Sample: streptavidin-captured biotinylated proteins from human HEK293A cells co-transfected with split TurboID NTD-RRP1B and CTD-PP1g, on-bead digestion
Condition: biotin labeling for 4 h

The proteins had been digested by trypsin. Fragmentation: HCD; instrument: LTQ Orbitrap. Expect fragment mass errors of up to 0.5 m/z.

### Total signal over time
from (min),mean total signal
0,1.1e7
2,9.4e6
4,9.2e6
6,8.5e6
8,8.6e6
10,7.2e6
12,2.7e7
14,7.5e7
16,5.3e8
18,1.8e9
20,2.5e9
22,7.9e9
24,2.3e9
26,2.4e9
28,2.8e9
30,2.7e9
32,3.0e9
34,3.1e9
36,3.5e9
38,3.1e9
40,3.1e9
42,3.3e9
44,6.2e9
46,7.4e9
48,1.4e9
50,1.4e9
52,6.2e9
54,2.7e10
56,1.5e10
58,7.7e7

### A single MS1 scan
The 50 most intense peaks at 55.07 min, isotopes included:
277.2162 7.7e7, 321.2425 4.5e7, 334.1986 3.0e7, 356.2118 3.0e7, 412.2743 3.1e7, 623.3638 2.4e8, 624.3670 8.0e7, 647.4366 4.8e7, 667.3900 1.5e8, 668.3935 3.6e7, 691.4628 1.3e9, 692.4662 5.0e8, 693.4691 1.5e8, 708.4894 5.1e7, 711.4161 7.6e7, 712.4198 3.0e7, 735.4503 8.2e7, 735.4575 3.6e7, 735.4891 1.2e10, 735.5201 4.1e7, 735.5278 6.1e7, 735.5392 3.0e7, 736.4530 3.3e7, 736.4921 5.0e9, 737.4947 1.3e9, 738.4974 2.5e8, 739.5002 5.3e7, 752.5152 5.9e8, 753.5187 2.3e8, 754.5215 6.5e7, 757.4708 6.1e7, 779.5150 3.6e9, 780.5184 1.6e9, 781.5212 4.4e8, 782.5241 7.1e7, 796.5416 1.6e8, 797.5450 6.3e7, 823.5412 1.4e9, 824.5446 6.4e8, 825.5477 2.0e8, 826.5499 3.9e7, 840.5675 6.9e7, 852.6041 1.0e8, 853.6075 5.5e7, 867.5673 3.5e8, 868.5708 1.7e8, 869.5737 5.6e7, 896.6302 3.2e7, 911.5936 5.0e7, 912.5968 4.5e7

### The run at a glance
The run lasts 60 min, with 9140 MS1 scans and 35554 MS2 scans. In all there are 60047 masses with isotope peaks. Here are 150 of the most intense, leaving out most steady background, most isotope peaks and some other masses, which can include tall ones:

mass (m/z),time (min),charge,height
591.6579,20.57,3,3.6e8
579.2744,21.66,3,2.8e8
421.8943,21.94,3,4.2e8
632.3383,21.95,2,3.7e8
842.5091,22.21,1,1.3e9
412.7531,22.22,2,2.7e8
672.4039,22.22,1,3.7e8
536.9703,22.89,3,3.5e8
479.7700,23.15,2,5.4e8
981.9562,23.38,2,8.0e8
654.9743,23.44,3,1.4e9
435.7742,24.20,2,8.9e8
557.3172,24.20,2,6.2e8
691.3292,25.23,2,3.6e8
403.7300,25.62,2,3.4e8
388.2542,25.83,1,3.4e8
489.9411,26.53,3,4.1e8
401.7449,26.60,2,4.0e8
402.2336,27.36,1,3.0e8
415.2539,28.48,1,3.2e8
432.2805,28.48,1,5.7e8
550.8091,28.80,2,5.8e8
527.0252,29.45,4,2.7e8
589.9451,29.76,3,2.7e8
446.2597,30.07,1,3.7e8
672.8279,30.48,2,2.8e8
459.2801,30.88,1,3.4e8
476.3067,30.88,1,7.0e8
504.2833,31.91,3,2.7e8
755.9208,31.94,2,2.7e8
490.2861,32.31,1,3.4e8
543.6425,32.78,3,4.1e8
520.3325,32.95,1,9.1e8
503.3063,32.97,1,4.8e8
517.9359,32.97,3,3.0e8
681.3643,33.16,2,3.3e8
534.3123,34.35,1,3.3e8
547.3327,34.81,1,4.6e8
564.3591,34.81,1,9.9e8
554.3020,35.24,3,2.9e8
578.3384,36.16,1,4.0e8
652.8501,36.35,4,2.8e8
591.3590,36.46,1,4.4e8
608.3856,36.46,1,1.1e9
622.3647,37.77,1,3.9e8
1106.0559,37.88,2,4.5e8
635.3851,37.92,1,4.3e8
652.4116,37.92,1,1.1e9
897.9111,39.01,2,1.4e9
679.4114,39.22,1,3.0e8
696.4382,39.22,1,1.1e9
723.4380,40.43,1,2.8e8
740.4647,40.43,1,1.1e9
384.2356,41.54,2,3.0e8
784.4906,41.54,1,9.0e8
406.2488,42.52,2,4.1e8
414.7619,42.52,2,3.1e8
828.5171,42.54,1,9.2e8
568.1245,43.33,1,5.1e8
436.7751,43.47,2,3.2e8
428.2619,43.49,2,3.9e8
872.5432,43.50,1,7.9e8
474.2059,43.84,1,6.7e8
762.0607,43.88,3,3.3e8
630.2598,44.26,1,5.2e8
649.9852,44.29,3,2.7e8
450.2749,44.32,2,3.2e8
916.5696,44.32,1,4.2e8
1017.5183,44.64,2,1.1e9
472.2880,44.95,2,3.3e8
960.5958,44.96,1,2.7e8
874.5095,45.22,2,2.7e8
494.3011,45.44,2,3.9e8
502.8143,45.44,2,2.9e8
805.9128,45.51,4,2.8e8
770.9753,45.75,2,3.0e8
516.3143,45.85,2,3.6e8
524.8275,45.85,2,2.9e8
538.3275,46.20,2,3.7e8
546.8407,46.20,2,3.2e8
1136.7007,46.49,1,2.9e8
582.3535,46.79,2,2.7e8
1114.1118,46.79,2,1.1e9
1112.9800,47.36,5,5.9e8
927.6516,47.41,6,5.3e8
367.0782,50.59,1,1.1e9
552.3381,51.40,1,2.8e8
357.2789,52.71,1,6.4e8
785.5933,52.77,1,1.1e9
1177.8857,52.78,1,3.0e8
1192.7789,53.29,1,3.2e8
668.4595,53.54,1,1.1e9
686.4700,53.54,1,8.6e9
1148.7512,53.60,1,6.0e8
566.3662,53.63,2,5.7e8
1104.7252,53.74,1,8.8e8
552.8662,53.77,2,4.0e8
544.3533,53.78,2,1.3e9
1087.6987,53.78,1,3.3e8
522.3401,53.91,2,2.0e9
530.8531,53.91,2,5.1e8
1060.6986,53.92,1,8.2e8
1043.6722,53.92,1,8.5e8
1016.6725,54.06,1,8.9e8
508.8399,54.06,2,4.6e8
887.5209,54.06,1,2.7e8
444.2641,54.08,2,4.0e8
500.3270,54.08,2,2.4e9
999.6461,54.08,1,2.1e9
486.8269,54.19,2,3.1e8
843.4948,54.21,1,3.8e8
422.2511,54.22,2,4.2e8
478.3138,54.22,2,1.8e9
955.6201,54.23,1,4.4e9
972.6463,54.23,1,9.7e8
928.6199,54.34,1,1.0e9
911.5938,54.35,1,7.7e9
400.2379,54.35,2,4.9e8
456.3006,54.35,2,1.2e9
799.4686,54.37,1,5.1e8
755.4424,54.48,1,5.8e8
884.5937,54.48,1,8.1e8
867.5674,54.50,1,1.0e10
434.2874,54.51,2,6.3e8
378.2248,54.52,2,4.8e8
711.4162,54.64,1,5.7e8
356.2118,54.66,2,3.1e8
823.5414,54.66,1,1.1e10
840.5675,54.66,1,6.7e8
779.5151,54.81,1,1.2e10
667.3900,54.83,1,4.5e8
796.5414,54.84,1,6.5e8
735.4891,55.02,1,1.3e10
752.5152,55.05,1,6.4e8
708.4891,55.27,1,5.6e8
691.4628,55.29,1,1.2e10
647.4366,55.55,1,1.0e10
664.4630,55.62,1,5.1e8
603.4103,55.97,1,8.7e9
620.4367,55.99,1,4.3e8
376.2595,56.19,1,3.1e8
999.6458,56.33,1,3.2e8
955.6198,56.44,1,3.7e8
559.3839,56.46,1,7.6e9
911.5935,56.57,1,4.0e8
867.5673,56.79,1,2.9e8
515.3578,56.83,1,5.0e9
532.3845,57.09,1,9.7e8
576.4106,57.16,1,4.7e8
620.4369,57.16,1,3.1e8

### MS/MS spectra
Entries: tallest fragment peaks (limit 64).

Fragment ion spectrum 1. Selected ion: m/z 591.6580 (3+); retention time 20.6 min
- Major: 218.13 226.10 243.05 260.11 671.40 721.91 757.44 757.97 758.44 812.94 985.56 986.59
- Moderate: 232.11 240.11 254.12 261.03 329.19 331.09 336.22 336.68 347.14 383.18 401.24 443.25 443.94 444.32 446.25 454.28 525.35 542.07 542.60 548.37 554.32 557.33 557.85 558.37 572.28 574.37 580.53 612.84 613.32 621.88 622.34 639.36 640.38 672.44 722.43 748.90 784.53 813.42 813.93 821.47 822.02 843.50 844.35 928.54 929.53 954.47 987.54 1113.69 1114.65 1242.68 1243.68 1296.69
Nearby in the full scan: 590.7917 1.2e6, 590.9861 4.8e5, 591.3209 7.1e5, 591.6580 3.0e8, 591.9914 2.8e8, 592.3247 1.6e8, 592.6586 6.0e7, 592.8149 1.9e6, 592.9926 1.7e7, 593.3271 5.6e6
Interpreted peaks: {"y2 +AK": 218.13, "y3 +E": 347.14, "y4 +V": 446.25, "y5 +K": 574.37, "y6 +P": 671.40, "y6^2": 336.22, "y7 +L": 784.53, "y9 +GS": 928.54, "y10 +G": 985.56, "y11 +K": 1113.69, "y12 +E": 1242.68, "y12^2": 622.34, "y14^2 +SI": 721.91, "y15^2 +A": 757.44, "y16^2 +Q": 821.47, "b2 +MQ": 260.11, "b3 +A": 331.09, "b2-17": 243.05, "a2": 232.11, "y3-18 or y10^3": 329.19, "y11-18^2 or y16^3": 548.37, "y11^2 or y5-17": 557.33, "y6 M+1": 672.44, "y9 M+1": 929.53, "y10 M+1": 986.59, "y12 M+1": 1243.68}
First choice: MQASIEKGGSLPKVEAK [0.99]
Protein: Nucleophosmin (NPM1, P06748)

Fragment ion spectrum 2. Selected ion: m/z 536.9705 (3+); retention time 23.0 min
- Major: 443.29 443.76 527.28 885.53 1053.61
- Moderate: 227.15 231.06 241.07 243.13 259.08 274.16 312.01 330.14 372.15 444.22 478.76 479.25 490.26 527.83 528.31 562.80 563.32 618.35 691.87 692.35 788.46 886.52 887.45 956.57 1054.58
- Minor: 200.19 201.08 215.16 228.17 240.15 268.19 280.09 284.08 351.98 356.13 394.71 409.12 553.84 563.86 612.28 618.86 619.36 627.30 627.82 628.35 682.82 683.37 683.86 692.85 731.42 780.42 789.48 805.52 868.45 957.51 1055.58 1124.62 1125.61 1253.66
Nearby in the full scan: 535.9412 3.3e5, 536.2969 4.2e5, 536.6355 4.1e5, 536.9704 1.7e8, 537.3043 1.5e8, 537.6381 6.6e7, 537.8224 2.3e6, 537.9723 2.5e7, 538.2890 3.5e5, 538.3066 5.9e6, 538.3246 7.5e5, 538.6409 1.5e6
Interpreted peaks: {"y2 +VR": 274.16, "y4 +SE": 490.26, "y5 +K": 618.35, "y6 +I": 731.42, "y7 +G": 788.46, "y7^2": 394.71, "y8 +P": 885.53, "y8^2": 443.29, "y9 +A": 956.57, "y9^2": 478.76, "y10 +P": 1053.61, "y10^2": 527.28, "y11 +A": 1124.62, "y11^2": 562.80, "y12 +E": 1253.66, "y12^2": 627.82, "y13^2 +E": 691.87, "b2 +II": 227.15, "b3 +E": 356.13, "b4^2 +E": 243.13, "y8-17": 868.45, "y11-18^2": 553.84, "y13-18^2": 682.82, "y7 M+1": 789.48, "y8 M+1": 886.52, "y9 M+1": 957.51, "y10 M+1": 1054.58, "y11 M+1": 1125.61}
First choice: IIEEAPAPGIKSEVR [0.99]
Protein: Methylcrotonoyl-CoA carboxylase subunit alpha, mitochondrial (MCCC1, Q96RQ3)

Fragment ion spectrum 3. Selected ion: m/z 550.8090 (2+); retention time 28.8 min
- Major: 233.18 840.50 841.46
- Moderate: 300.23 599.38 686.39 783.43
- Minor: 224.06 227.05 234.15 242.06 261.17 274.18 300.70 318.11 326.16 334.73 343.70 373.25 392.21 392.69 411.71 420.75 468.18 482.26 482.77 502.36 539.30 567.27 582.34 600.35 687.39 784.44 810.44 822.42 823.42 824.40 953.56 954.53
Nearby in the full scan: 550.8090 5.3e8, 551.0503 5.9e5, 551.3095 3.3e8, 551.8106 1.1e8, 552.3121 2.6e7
Interpreted peaks: {"y2 +VR": 274.18, "y3 +V": 373.25, "y5 +PE": 599.38, "y6 +S": 686.39, "y7 +P": 783.43, "y7^2": 392.21, "y8 +G": 840.50, "y9 +I": 953.56, "b2 +FI": 261.17, "b3 +G": 318.11, "y6-18^2": 334.73, "y8-17": 823.42, "b3-18": 300.23, "a2": 233.18, "y5 M+1": 600.35, "y6 M+1": 687.39, "y7 M+1": 784.44, "y8-17 M+1": 824.40, "y8 M+1": 841.46, "y9 M+1": 954.53}
First choice: FIGPSPEVVR [0.99]
Protein: Pyruvate carboxylase, mitochondrial (PC, P11498)

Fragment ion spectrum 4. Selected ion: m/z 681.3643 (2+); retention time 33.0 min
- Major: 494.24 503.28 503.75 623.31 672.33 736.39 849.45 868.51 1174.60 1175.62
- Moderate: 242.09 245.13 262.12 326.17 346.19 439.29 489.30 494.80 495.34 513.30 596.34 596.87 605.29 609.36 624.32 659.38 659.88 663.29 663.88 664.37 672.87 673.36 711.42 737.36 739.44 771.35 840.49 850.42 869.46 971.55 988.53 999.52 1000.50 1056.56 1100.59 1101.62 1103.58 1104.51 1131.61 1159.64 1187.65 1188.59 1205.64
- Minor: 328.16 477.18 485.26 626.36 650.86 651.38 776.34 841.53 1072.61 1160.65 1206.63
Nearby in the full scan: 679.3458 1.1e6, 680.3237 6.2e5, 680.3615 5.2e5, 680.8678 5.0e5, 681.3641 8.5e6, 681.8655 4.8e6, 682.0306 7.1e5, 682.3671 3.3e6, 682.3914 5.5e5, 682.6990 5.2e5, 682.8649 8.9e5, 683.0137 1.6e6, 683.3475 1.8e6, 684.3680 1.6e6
Interpreted peaks: {"y2 +SR": 262.12, "y4 +MT": 494.24, "y5 +E": 623.31, "y6 +L": 736.39, "y7 +L": 849.45, "y8^2 +R": 503.28, "y10^2 +AD": 596.34, "b3 +AVA": 242.09, "b5 +DR": 513.30, "b6 +L": 626.36, "b7 +L": 739.44, "b8 +E": 868.51, "b9 +M": 999.52, "b10 +T": 1100.59, "b11 +S": 1187.65, "y2-17": 245.13, "y3-17": 346.19, "y4-17": 477.18, "y5-18": 605.29, "y8-17": 988.53, "y9-17": 1103.58, "y10-17": 1174.60, "b6-17": 609.36, "a5": 485.26, "a7": 711.42, "a8": 840.49, "a9": 971.55, "a10": 1072.61, "a11": 1159.64, "parent-18^2": 672.33, "y5 M+1": 624.32, "y6 M+1": 737.36, "y7 M+1": 850.42, "b8 M+1": 869.46, "b9 M+1": 1000.50, "b10 M+1": 1101.62, "y9-17 M+1": 1104.51, "y10-17 M+1": 1175.62, "b11 M+1": 1188.59}
First choice: AVADRLLEMTSR [0.99]
Protein: Ribosomal RNA processing protein 1 homolog B (RRP1B, Q14684)

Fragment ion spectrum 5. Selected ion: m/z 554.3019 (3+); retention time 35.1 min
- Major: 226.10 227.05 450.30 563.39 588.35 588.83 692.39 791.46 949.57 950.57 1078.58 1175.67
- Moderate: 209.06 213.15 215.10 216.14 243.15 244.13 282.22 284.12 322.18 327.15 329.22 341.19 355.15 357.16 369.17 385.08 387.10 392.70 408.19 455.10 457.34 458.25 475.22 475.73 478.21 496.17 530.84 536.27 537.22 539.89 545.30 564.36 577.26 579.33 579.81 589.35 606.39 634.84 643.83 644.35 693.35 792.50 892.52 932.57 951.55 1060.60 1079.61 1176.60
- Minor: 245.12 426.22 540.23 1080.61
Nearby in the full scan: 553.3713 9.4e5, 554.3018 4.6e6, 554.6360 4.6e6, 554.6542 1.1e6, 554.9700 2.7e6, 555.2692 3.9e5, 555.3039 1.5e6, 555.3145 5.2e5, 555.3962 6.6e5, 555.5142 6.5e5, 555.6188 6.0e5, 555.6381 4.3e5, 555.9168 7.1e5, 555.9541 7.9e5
Interpreted peaks: {"y2 +FR": 322.18, "y3 +K": 450.30, "y4 +I": 563.39, "y4^2": 282.22, "y5 +E": 692.39, "y6 +V": 791.46, "y7 +T": 892.52, "y8 +G": 949.57, "y8^2": 475.22, "y9 +E": 1078.58, "y9^2": 539.89, "y10 +P": 1175.67, "y10^2": 588.35, "b3 +GSV": 244.13, "b4 +L": 357.16, "b12^2": 606.39, "y9-18": 1060.60, "y10-18^2": 579.33, "a4": 329.22, "b3-18 or y3^2": 226.10, "y4 M+1": 564.36, "y5 M+1": 693.35, "y6 M+1": 792.50, "y8 M+1": 950.57, "y9 M+1": 1079.61, "y10 M+1": 1176.60}
First choice: GSVLEPEGTVEIKFR [0.99]
Protein: Acetyl-CoA carboxylase 1 (ACACA, Q13085)

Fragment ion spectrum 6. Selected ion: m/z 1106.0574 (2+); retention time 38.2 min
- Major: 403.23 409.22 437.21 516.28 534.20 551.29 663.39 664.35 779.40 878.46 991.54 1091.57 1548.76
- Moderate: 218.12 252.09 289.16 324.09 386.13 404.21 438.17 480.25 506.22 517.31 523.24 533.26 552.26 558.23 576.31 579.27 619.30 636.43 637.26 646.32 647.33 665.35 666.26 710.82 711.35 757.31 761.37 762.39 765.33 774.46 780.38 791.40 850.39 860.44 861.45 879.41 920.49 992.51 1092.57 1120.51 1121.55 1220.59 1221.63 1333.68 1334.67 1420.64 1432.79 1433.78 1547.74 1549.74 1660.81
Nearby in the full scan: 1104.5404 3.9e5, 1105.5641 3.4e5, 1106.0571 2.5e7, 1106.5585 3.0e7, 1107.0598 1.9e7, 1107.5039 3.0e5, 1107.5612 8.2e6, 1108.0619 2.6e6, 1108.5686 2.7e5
Interpreted peaks: {"y2 +AK": 218.12, "y3 +A": 289.16, "y4 +N": 403.23, "y5 +I": 516.28, "y6 +F": 663.39, "y7 +Q": 791.40, "y8 +E": 920.49, "y10 +GN": 1091.57, "y11 +E": 1220.59, "y12 +L": 1333.68, "y13 +V": 1432.79, "y14 +D": 1547.74, "y15 +I": 1660.81, "b4": 437.21, "b5 +N": 551.29, "b6 +I": 664.35, "b7 +D": 779.40, "b8 +V": 878.46, "b9 +L": 991.54, "b10 +E": 1120.51, "b13 +GNE": 1420.64, "b13^2": 710.82, "b14 +Q": 1548.76, "y4-17": 386.13, "b5-18": 533.26, "b5-17": 534.20, "b6-17": 647.33, "b7-18": 761.37, "b7-17": 762.39, "b8-18": 860.44, "b8-17": 861.45, "a4": 409.22, "a5": 523.24, "a6": 636.43, "a8": 850.39, "b6-18 or y6-17": 646.32, "y7-17 or y14^2": 774.46, "y4 M+1": 404.21, "y5 M+1": 517.31, "b5 M+1": 552.26, "b6 M+1": 665.35, "b7 M+1": 780.38, "b8 M+1": 879.41, "b9 M+1": 992.51, "y10 M+1": 1092.57, "b10 M+1": 1121.55, "y11 M+1": 1221.63, "y12 M+1": 1334.67, "y13 M+1": 1433.78, "b14 M+1": 1549.74}
First choice: LGEHNIDVLEGNEQFINAAK [0.99]
Protein: Trypsin (P00761, Sus scrofa), a common contaminant

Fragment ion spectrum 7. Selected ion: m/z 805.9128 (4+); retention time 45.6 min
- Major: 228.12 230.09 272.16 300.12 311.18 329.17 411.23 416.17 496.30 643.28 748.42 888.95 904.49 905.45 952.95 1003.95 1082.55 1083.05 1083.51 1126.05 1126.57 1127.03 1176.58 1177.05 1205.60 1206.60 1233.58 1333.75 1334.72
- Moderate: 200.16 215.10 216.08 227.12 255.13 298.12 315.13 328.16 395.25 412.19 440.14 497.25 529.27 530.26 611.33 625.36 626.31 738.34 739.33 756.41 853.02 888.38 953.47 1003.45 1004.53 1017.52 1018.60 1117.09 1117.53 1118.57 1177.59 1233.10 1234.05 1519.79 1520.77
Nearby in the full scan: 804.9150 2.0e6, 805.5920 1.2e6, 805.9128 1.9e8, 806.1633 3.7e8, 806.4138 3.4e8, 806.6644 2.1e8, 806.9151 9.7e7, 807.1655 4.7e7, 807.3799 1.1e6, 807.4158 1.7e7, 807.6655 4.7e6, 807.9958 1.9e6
Interpreted peaks: {"y3 +FTK": 395.25, "y4 +T": 496.30, "y5 +D": 611.33, "y6 +H": 748.42, "y8 +VG": 904.49, "y9 +L": 1017.52, "y10 +T": 1118.57, "y11 +S": 1205.60, "y12 +K": 1333.75, "y13 +W": 1519.79, "y15^2 +NA": 853.02, "y16^2 +A": 888.95, "y17^2 +E": 952.95, "y18^2 +T": 1003.95, "y20^2 +GT": 1082.55, "y21^2 +S": 1126.05, "y22^2 +T": 1177.05, "y23^2 +L": 1233.58, "b2 +IN": 228.12, "b3 +T": 329.17, "b5 +QW": 643.28, "b6 +L": 756.41, "b9^2 +LTS": 529.27, "y21-18^2": 1117.09, "b3-18": 311.18, "b4-17": 440.14, "b5-18": 625.36, "b5-17": 626.31, "b6-18": 738.34, "a2": 200.16, "y8 M+1": 905.45, "y9 M+1": 1018.60, "y11 M+1": 1206.60, "y13 M+1": 1520.77}
First choice: INTQWLLTSGTTEANAWKSTLVGHDTFTK [0.99]
Protein: Streptavidin (P22629, Streptomyces avidinii), a common contaminant

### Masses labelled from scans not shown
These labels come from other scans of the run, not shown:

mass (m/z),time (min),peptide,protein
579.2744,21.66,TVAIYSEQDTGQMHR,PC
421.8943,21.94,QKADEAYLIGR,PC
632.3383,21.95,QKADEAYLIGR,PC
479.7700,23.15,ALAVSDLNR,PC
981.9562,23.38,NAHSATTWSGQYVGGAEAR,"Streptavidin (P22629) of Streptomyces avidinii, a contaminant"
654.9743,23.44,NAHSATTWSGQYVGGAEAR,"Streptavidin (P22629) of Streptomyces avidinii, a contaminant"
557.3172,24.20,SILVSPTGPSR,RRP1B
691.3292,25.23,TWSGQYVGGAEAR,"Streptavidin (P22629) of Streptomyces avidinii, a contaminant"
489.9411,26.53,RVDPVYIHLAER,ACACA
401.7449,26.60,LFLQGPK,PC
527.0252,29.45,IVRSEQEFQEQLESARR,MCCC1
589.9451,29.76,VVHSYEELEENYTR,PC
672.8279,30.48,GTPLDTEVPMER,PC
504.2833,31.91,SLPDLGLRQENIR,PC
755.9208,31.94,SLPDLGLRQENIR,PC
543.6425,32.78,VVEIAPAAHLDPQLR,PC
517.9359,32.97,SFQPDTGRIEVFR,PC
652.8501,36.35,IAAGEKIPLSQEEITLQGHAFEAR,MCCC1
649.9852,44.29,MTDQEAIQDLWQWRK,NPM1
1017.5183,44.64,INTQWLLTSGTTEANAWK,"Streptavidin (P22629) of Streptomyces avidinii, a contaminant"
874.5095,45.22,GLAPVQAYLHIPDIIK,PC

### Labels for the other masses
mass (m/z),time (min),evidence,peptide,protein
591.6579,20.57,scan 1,MQASIEKGGSLPKVEAK,NPM1
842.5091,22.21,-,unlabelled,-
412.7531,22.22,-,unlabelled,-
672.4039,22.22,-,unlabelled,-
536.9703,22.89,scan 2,IIEEAPAPGIKSEVR,MCCC1
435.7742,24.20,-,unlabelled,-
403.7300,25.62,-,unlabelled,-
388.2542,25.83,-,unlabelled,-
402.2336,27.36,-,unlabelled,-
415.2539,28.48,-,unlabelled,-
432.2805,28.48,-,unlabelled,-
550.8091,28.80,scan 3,FIGPSPEVVR,PC
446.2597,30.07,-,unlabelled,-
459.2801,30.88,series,"likely an ethoxylated polymer, in a series with steps of C2H4O",-
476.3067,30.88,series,"likely an ethoxylated polymer, in a series with steps of C2H4O",-
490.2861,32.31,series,"likely an ethoxylated polymer, in a series with steps of C2H4O",-
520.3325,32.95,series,"likely an ethoxylated polymer, in a series with steps of C2H4O",-
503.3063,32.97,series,"likely an ethoxylated polymer, in a series with steps of C2H4O",-
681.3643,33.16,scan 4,AVADRLLEMTSR,RRP1B
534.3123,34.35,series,"likely an ethoxylated polymer, in a series with steps of C2H4O",-
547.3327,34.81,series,"likely an ethoxylated polymer, in a series with steps of C2H4O",-
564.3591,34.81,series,"likely an ethoxylated polymer, in a series with steps of C2H4O",-
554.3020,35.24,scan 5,GSVLEPEGTVEIKFR,ACACA
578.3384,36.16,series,"likely an ethoxylated polymer, in a series with steps of C2H4O",-
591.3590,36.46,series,"likely an ethoxylated polymer, in a series with steps of C2H4O",-
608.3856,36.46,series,"likely an ethoxylated polymer, in a series with steps of C2H4O",-
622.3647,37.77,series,"likely an ethoxylated polymer, in a series with steps of C2H4O",-
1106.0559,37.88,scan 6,LGEHNIDVLEGNEQFINAAK,"Trypsin (P00761) of Sus scrofa, a contaminant"
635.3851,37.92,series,"likely an ethoxylated polymer, in a series with steps of C2H4O",-
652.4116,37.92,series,"likely an ethoxylated polymer, in a series with steps of C2H4O",-
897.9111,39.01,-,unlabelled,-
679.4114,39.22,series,"likely an ethoxylated polymer, in a series with steps of C2H4O",-
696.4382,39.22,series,"likely an ethoxylated polymer, in a series with steps of C2H4O",-
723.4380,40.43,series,"likely an ethoxylated polymer, in a series with steps of C2H4O",-
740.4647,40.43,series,"likely an ethoxylated polymer, in a series with steps of C2H4O",-
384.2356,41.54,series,"likely an ethoxylated polymer, in a series with steps of C2H4O",-
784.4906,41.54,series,"likely an ethoxylated polymer, in a series with steps of C2H4O",-
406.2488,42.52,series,"likely an ethoxylated polymer, in a series with steps of C2H4O",-
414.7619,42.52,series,"likely an ethoxylated polymer, in a series with steps of C2H4O",-
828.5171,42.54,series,"likely an ethoxylated polymer, in a series with steps of C2H4O",-
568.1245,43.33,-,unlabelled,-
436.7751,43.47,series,"likely an ethoxylated polymer, in a series with steps of C2H4O",-
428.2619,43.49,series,"likely an ethoxylated polymer, in a series with steps of C2H4O",-
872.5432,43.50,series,"likely an ethoxylated polymer, in a series with steps of C2H4O",-
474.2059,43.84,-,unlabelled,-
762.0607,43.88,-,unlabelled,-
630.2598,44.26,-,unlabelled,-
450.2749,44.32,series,"likely an ethoxylated polymer, in a series with steps of C2H4O",-
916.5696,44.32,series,"likely an ethoxylated polymer, in a series with steps of C2H4O",-
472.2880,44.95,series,"likely an ethoxylated polymer, in a series with steps of C2H4O",-
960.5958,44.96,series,"likely an ethoxylated polymer, in a series with steps of C2H4O",-
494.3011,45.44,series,"likely an ethoxylated polymer, in a series with steps of C2H4O",-
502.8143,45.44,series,"likely an ethoxylated polymer, in a series with steps of C2H4O",-
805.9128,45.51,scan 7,INTQWLLTSGTTEANAWKSTLVGHDTFTK,"Streptavidin (P22629) of Streptomyces avidinii, a contaminant"
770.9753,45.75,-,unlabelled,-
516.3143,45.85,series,"likely an ethoxylated polymer, in a series with steps of C2H4O",-
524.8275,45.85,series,"likely an ethoxylated polymer, in a series with steps of C2H4O",-
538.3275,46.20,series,"likely an ethoxylated polymer, in a series with steps of C2H4O",-
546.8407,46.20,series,"likely an ethoxylated polymer, in a series with steps of C2H4O",-
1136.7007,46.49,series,"likely an ethoxylated polymer, in a series with steps of C2H4O",-
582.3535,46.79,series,"likely an ethoxylated polymer, in a series with steps of C2H4O",-
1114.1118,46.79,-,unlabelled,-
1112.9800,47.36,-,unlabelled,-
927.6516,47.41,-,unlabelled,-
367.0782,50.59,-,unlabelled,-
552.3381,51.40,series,"likely an ethoxylated polymer, in a series with steps of C2H4O",-
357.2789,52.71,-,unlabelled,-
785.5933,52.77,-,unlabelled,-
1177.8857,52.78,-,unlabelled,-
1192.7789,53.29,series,"likely an ethoxylated polymer, in a series with steps of C2H4O",-
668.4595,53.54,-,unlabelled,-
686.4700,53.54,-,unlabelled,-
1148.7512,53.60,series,"likely an ethoxylated polymer, in a series with steps of C2H4O",-
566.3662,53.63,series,"likely an ethoxylated polymer, in a series with steps of C2H4O",-
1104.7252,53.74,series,"likely an ethoxylated polymer, in a series with steps of C2H4O",-
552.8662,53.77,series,"likely an ethoxylated polymer, in a series with steps of C2H4O",-
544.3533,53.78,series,"likely an ethoxylated polymer, in a series with steps of C2H4O",-
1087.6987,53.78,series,"likely an ethoxylated polymer, in a series with steps of C2H4O",-
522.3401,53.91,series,"likely an ethoxylated polymer, in a series with steps of C2H4O",-
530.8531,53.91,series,"likely an ethoxylated polymer, in a series with steps of C2H4O",-
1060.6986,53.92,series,"likely an ethoxylated polymer, in a series with steps of C2H4O",-
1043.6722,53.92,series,"likely an ethoxylated polymer, in a series with steps of C2H4O",-
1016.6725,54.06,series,"likely an ethoxylated polymer, in a series with steps of C2H4O",-
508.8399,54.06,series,"likely an ethoxylated polymer, in a series with steps of C2H4O",-
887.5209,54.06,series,"likely an ethoxylated polymer, in a series with steps of C2H4O",-
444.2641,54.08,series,"likely an ethoxylated polymer, in a series with steps of C2H4O",-
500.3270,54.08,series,"likely an ethoxylated polymer, in a series with steps of C2H4O",-
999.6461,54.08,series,"likely an ethoxylated polymer, in a series with steps of C2H4O",-
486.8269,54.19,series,"likely an ethoxylated polymer, in a series with steps of C2H4O",-
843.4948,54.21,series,"likely an ethoxylated polymer, in a series with steps of C2H4O",-
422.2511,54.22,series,"likely an ethoxylated polymer, in a series with steps of C2H4O",-
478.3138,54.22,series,"likely an ethoxylated polymer, in a series with steps of C2H4O",-
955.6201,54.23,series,"likely an ethoxylated polymer, in a series with steps of C2H4O",-
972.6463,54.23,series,"likely an ethoxylated polymer, in a series with steps of C2H4O",-
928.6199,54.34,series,"likely an ethoxylated polymer, in a series with steps of C2H4O",-
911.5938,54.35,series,"likely an ethoxylated polymer, in a series with steps of C2H4O",-
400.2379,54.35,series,"likely an ethoxylated polymer, in a series with steps of C2H4O",-
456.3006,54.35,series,"likely an ethoxylated polymer, in a series with steps of C2H4O",-
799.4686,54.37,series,"likely an ethoxylated polymer, in a series with steps of C2H4O",-
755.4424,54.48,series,"likely an ethoxylated polymer, in a series with steps of C2H4O",-
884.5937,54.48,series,"likely an ethoxylated polymer, in a series with steps of C2H4O",-
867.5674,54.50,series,"likely an ethoxylated polymer, in a series with steps of C2H4O",-
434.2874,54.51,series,"likely an ethoxylated polymer, in a series with steps of C2H4O",-
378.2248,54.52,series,"likely an ethoxylated polymer, in a series with steps of C2H4O",-
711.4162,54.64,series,"likely an ethoxylated polymer, in a series with steps of C2H4O",-
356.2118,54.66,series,"likely an ethoxylated polymer, in a series with steps of C2H4O",-
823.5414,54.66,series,"likely an ethoxylated polymer, in a series with steps of C2H4O",-
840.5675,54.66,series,"likely an ethoxylated polymer, in a series with steps of C2H4O",-
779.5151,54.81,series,"likely an ethoxylated polymer, in a series with steps of C2H4O",-
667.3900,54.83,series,"likely an ethoxylated polymer, in a series with steps of C2H4O",-
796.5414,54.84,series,"likely an ethoxylated polymer, in a series with steps of C2H4O",-
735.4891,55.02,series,"likely an ethoxylated polymer, in a series with steps of C2H4O",-
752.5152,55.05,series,"likely an ethoxylated polymer, in a series with steps of C2H4O",-
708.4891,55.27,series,"likely an ethoxylated polymer, in a series with steps of C2H4O",-
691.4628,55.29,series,"likely an ethoxylated polymer, in a series with steps of C2H4O",-
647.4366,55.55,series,"likely an ethoxylated polymer, in a series with steps of C2H4O",-
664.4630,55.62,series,"likely an ethoxylated polymer, in a series with steps of C2H4O",-
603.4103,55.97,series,"likely an ethoxylated polymer, in a series with steps of C2H4O",-
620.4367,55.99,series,"likely an ethoxylated polymer, in a series with steps of C2H4O",-
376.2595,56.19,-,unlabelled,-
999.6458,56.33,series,"likely an ethoxylated polymer, in a series with steps of C2H4O",-
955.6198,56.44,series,"likely an ethoxylated polymer, in a series with steps of C2H4O",-
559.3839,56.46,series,"likely an ethoxylated polymer, in a series with steps of C2H4O",-
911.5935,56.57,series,"likely an ethoxylated polymer, in a series with steps of C2H4O",-
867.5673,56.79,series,"likely an ethoxylated polymer, in a series with steps of C2H4O",-
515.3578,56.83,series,"likely an ethoxylated polymer, in a series with steps of C2H4O",-
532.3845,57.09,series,"likely an ethoxylated polymer, in a series with steps of C2H4O",-
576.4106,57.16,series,"likely an ethoxylated polymer, in a series with steps of C2H4O",-
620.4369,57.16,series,"likely an ethoxylated polymer, in a series with steps of C2H4O",-

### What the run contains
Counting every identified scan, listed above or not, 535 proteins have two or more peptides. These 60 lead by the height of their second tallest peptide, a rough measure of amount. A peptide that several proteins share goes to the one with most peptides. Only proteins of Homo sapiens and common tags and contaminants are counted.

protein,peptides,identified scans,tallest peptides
"Streptavidin (P22629, Streptomyces avidinii), a common contaminant",21,99,1.4e9 1.2e9 3.6e8
"Trypsin (P00761, Sus scrofa), a common contaminant",6,69,4.9e9 7.7e8 3.2e8
"Pyruvate carboxylase, mitochondrial (PC, P11498)",135,412,5.8e8 5.4e8 4.1e8
"Nucleophosmin (NPM1, P06748)",36,120,3.6e8 3.6e8 2.7e8
"Ribosomal RNA processing protein 1 homolog B (RRP1B, Q14684)",93,277,6.2e8 3.3e8 2.3e8
"Acetyl-CoA carboxylase 1 (ACACA, Q13085)",176,388,4.1e8 2.9e8 2.4e8
"Methylcrotonoyl-CoA carboxylase subunit alpha, mitochondrial (MCCC1, Q96RQ3)",73,229,3.5e8 2.8e8 2.7e8
"Propionyl-CoA carboxylase alpha chain, mitochondrial (PCCA, P05165)",76,182,2.6e8 2.4e8 1.7e8
"Methylcrotonoyl-CoA carboxylase beta chain, mitochondrial (MCCC2, Q9HCC0)",57,163,2.2e8 2.1e8 1.5e8
"Propionyl-CoA carboxylase beta chain, mitochondrial (PCCB, P05166)",32,97,2.6e8 1.8e8 1.2e8
"Tubulin alpha-1B chain (TUBA1B, P68363) (or a close relative)",23,58,2.6e8 1.7e8 4.9e7
"Histone H1.4 (H1-4, P10412)",23,53,1.4e8 1.4e8 8.5e7
"Tubulin beta chain (TUBB, P07437)",6,14,1.6e8 1.1e8 3.8e7
"Bifunctional ligase/repressor BirA (birA, P06709, Escherichia coli), a common contaminant",13,40,1.2e8 1.0e8 4.9e7
"Protein phosphatase inhibitor 2 (PPP1R2, P41236)",20,49,8.7e7 8.3e7 6.7e7
"Tubulin beta-4B chain (TUBB4B, P68371)",26,65,1.3e8 7.1e7 7.0e7
"Elongation factor 1-alpha 1 (EEF1A1, P68104) (or a close relative)",15,34,7.5e7 6.8e7 3.3e7
"Treacle protein (TCOF1, Q13428)",60,122,5.0e7 4.8e7 3.8e7
"Heat shock 70 kDa protein 1A (HSPA1A, P0DMV8)",44,82,7.0e7 4.5e7 4.0e7
"Serine/threonine-protein phosphatase PP1-gamma catalytic subunit (PPP1CC, P36873)",10,19,5.8e7 4.0e7 3.8e7
"Histone H2B type 1-D (H2BC5, P58876) (or a close relative)",13,29,1.6e8 3.9e7 1.5e7
"Histone H1.2 (H1-2, P16403)",3,12,4.9e7 3.9e7 2.0e7
"Nucleolin (NCL, P19338)",35,53,5.1e7 3.4e7 1.4e7
"Heat shock cognate 71 kDa protein (HSPA8, P11142)",34,67,5.9e7 3.1e7 1.6e7
"Nucleoplasmin-3 (NPM3, O75607)",2,3,6.9e7 3.0e7
"ATP synthase F(1) complex subunit alpha, mitochondrial (ATP5F1A, P25705)",36,60,3.1e7 2.9e7 2.6e7
"Heterogeneous nuclear ribonucleoprotein M (HNRNPM, P52272)",27,52,2.9e7 2.8e7 2.4e7
"Proliferation marker protein Ki-67 (MKI67, P46013)",117,174,3.0e7 2.5e7 1.8e7
"Probable ATP-dependent RNA helicase DDX5 (DDX5, P17844)",27,40,3.6e7 2.5e7 1.2e7
"Large ribosomal subunit protein eL6 (RPL6, Q02878)",15,24,4.5e7 2.5e7 1.6e7
"Large ribosomal subunit protein uL11 (RPL12, P30050)",6,13,4.0e7 2.2e7 3.8e6
"Large ribosomal subunit protein eL8 (RPL7A, P62424)",14,24,3.8e7 2.1e7 1.1e7
"Heterogeneous nuclear ribonucleoprotein U (HNRNPU, Q00839)",26,44,3.1e7 2.0e7 1.5e7
"Large ribosomal subunit protein uL5 (RPL11, P62913)",10,17,2.0e7 1.8e7 5.6e6
"Small ribosomal subunit protein uS11 (RPS14, P62263)",9,16,1.9e7 1.8e7 6.0e6
"pre-rRNA 2'-O-ribose RNA methyltransferase FTSJ3 (FTSJ3, Q8IY81)",22,37,2.8e7 1.7e7 1.6e7
"Small ribosomal subunit protein eS7 (RPS7, P62081)",13,19,2.2e7 1.7e7 9.3e6
"Large ribosomal subunit protein uL2 (RPL8, P62917)",11,22,4.3e7 1.6e7 1.3e7
"Large ribosomal subunit protein eL13 (RPL13, P26373)",11,17,3.0e7 1.6e7 1.4e7
"Small ribosomal subunit protein eS8 (RPS8, P62241)",6,9,2.1e7 1.6e7 8.0e6
"Large ribosomal subunit protein uL18 (RPL5, P46777)",17,36,2.3e7 1.5e7 1.2e7
"Eukaryotic initiation factor 4A-I (EIF4A1, P60842)",15,26,2.5e7 1.5e7 1.4e7
"Small ribosomal subunit protein eS6 (RPS6, P62753)",11,22,1.8e7 1.4e7 5.7e6
"Large ribosomal subunit protein uL10 (RPLP0, P05388)",9,15,2.1e7 1.4e7 9.3e6
"DNA replication licensing factor MCM7 (MCM7, P33993)",25,34,4.3e7 1.3e7 9.8e6
"Histone H3.3 (H3-3A, P84243) (or a close relative)",8,13,5.4e7 1.3e7 1.0e7
"BUD13 homolog (BUD13, Q9BRD0)",20,34,1.5e7 1.2e7 7.0e6
"Small ribosomal subunit protein eS1 (RPS3A, P61247)",15,23,2.4e7 1.2e7 1.0e7
"U3 small nucleolar ribonucleoprotein protein MPP10 (MPHOSPH10, O00566)",13,20,1.4e7 1.2e7 7.1e6
"Large ribosomal subunit protein uL1 (RPL10A, P62906)",10,13,2.0e7 1.2e7 4.4e6
"Heat shock protein beta-1 (HSPB1, P04792)",6,7,1.8e7 1.2e7 9.7e6
"Large ribosomal subunit protein eL34 (RPL34, P49207)",3,6,1.7e7 1.2e7 3.5e6
"Heat shock protein HSP 90-beta (HSP90AB1, P08238)",24,38,1.3e7 1.1e7 9.2e6
"Acetyl-CoA carboxylase 2 (ACACB, O00763)",23,36,1.3e7 1.1e7 7.9e6
"Elongin-A (ELOA, Q14241)",19,29,3.8e7 1.1e7 7.2e6
"Large ribosomal subunit protein uL3 (RPL3, P39023)",12,22,6.2e7 1.1e7 8.9e6
"Small ribosomal subunit protein uS3 (RPS3, P23396)",14,18,1.7e7 1.1e7 6.5e6
"rRNA 2'-O-methyltransferase fibrillarin (FBL, P22087)",11,17,1.3e7 1.1e7 7.1e6
"Large ribosomal subunit protein uL6 (RPL9, P32969)",8,11,1.1e7 1.1e7 4.5e6
"Nucleolar and coiled-body phosphoprotein 1 (NOLC1, Q14978)",20,34,1.7e7 1.0e7 7.5e6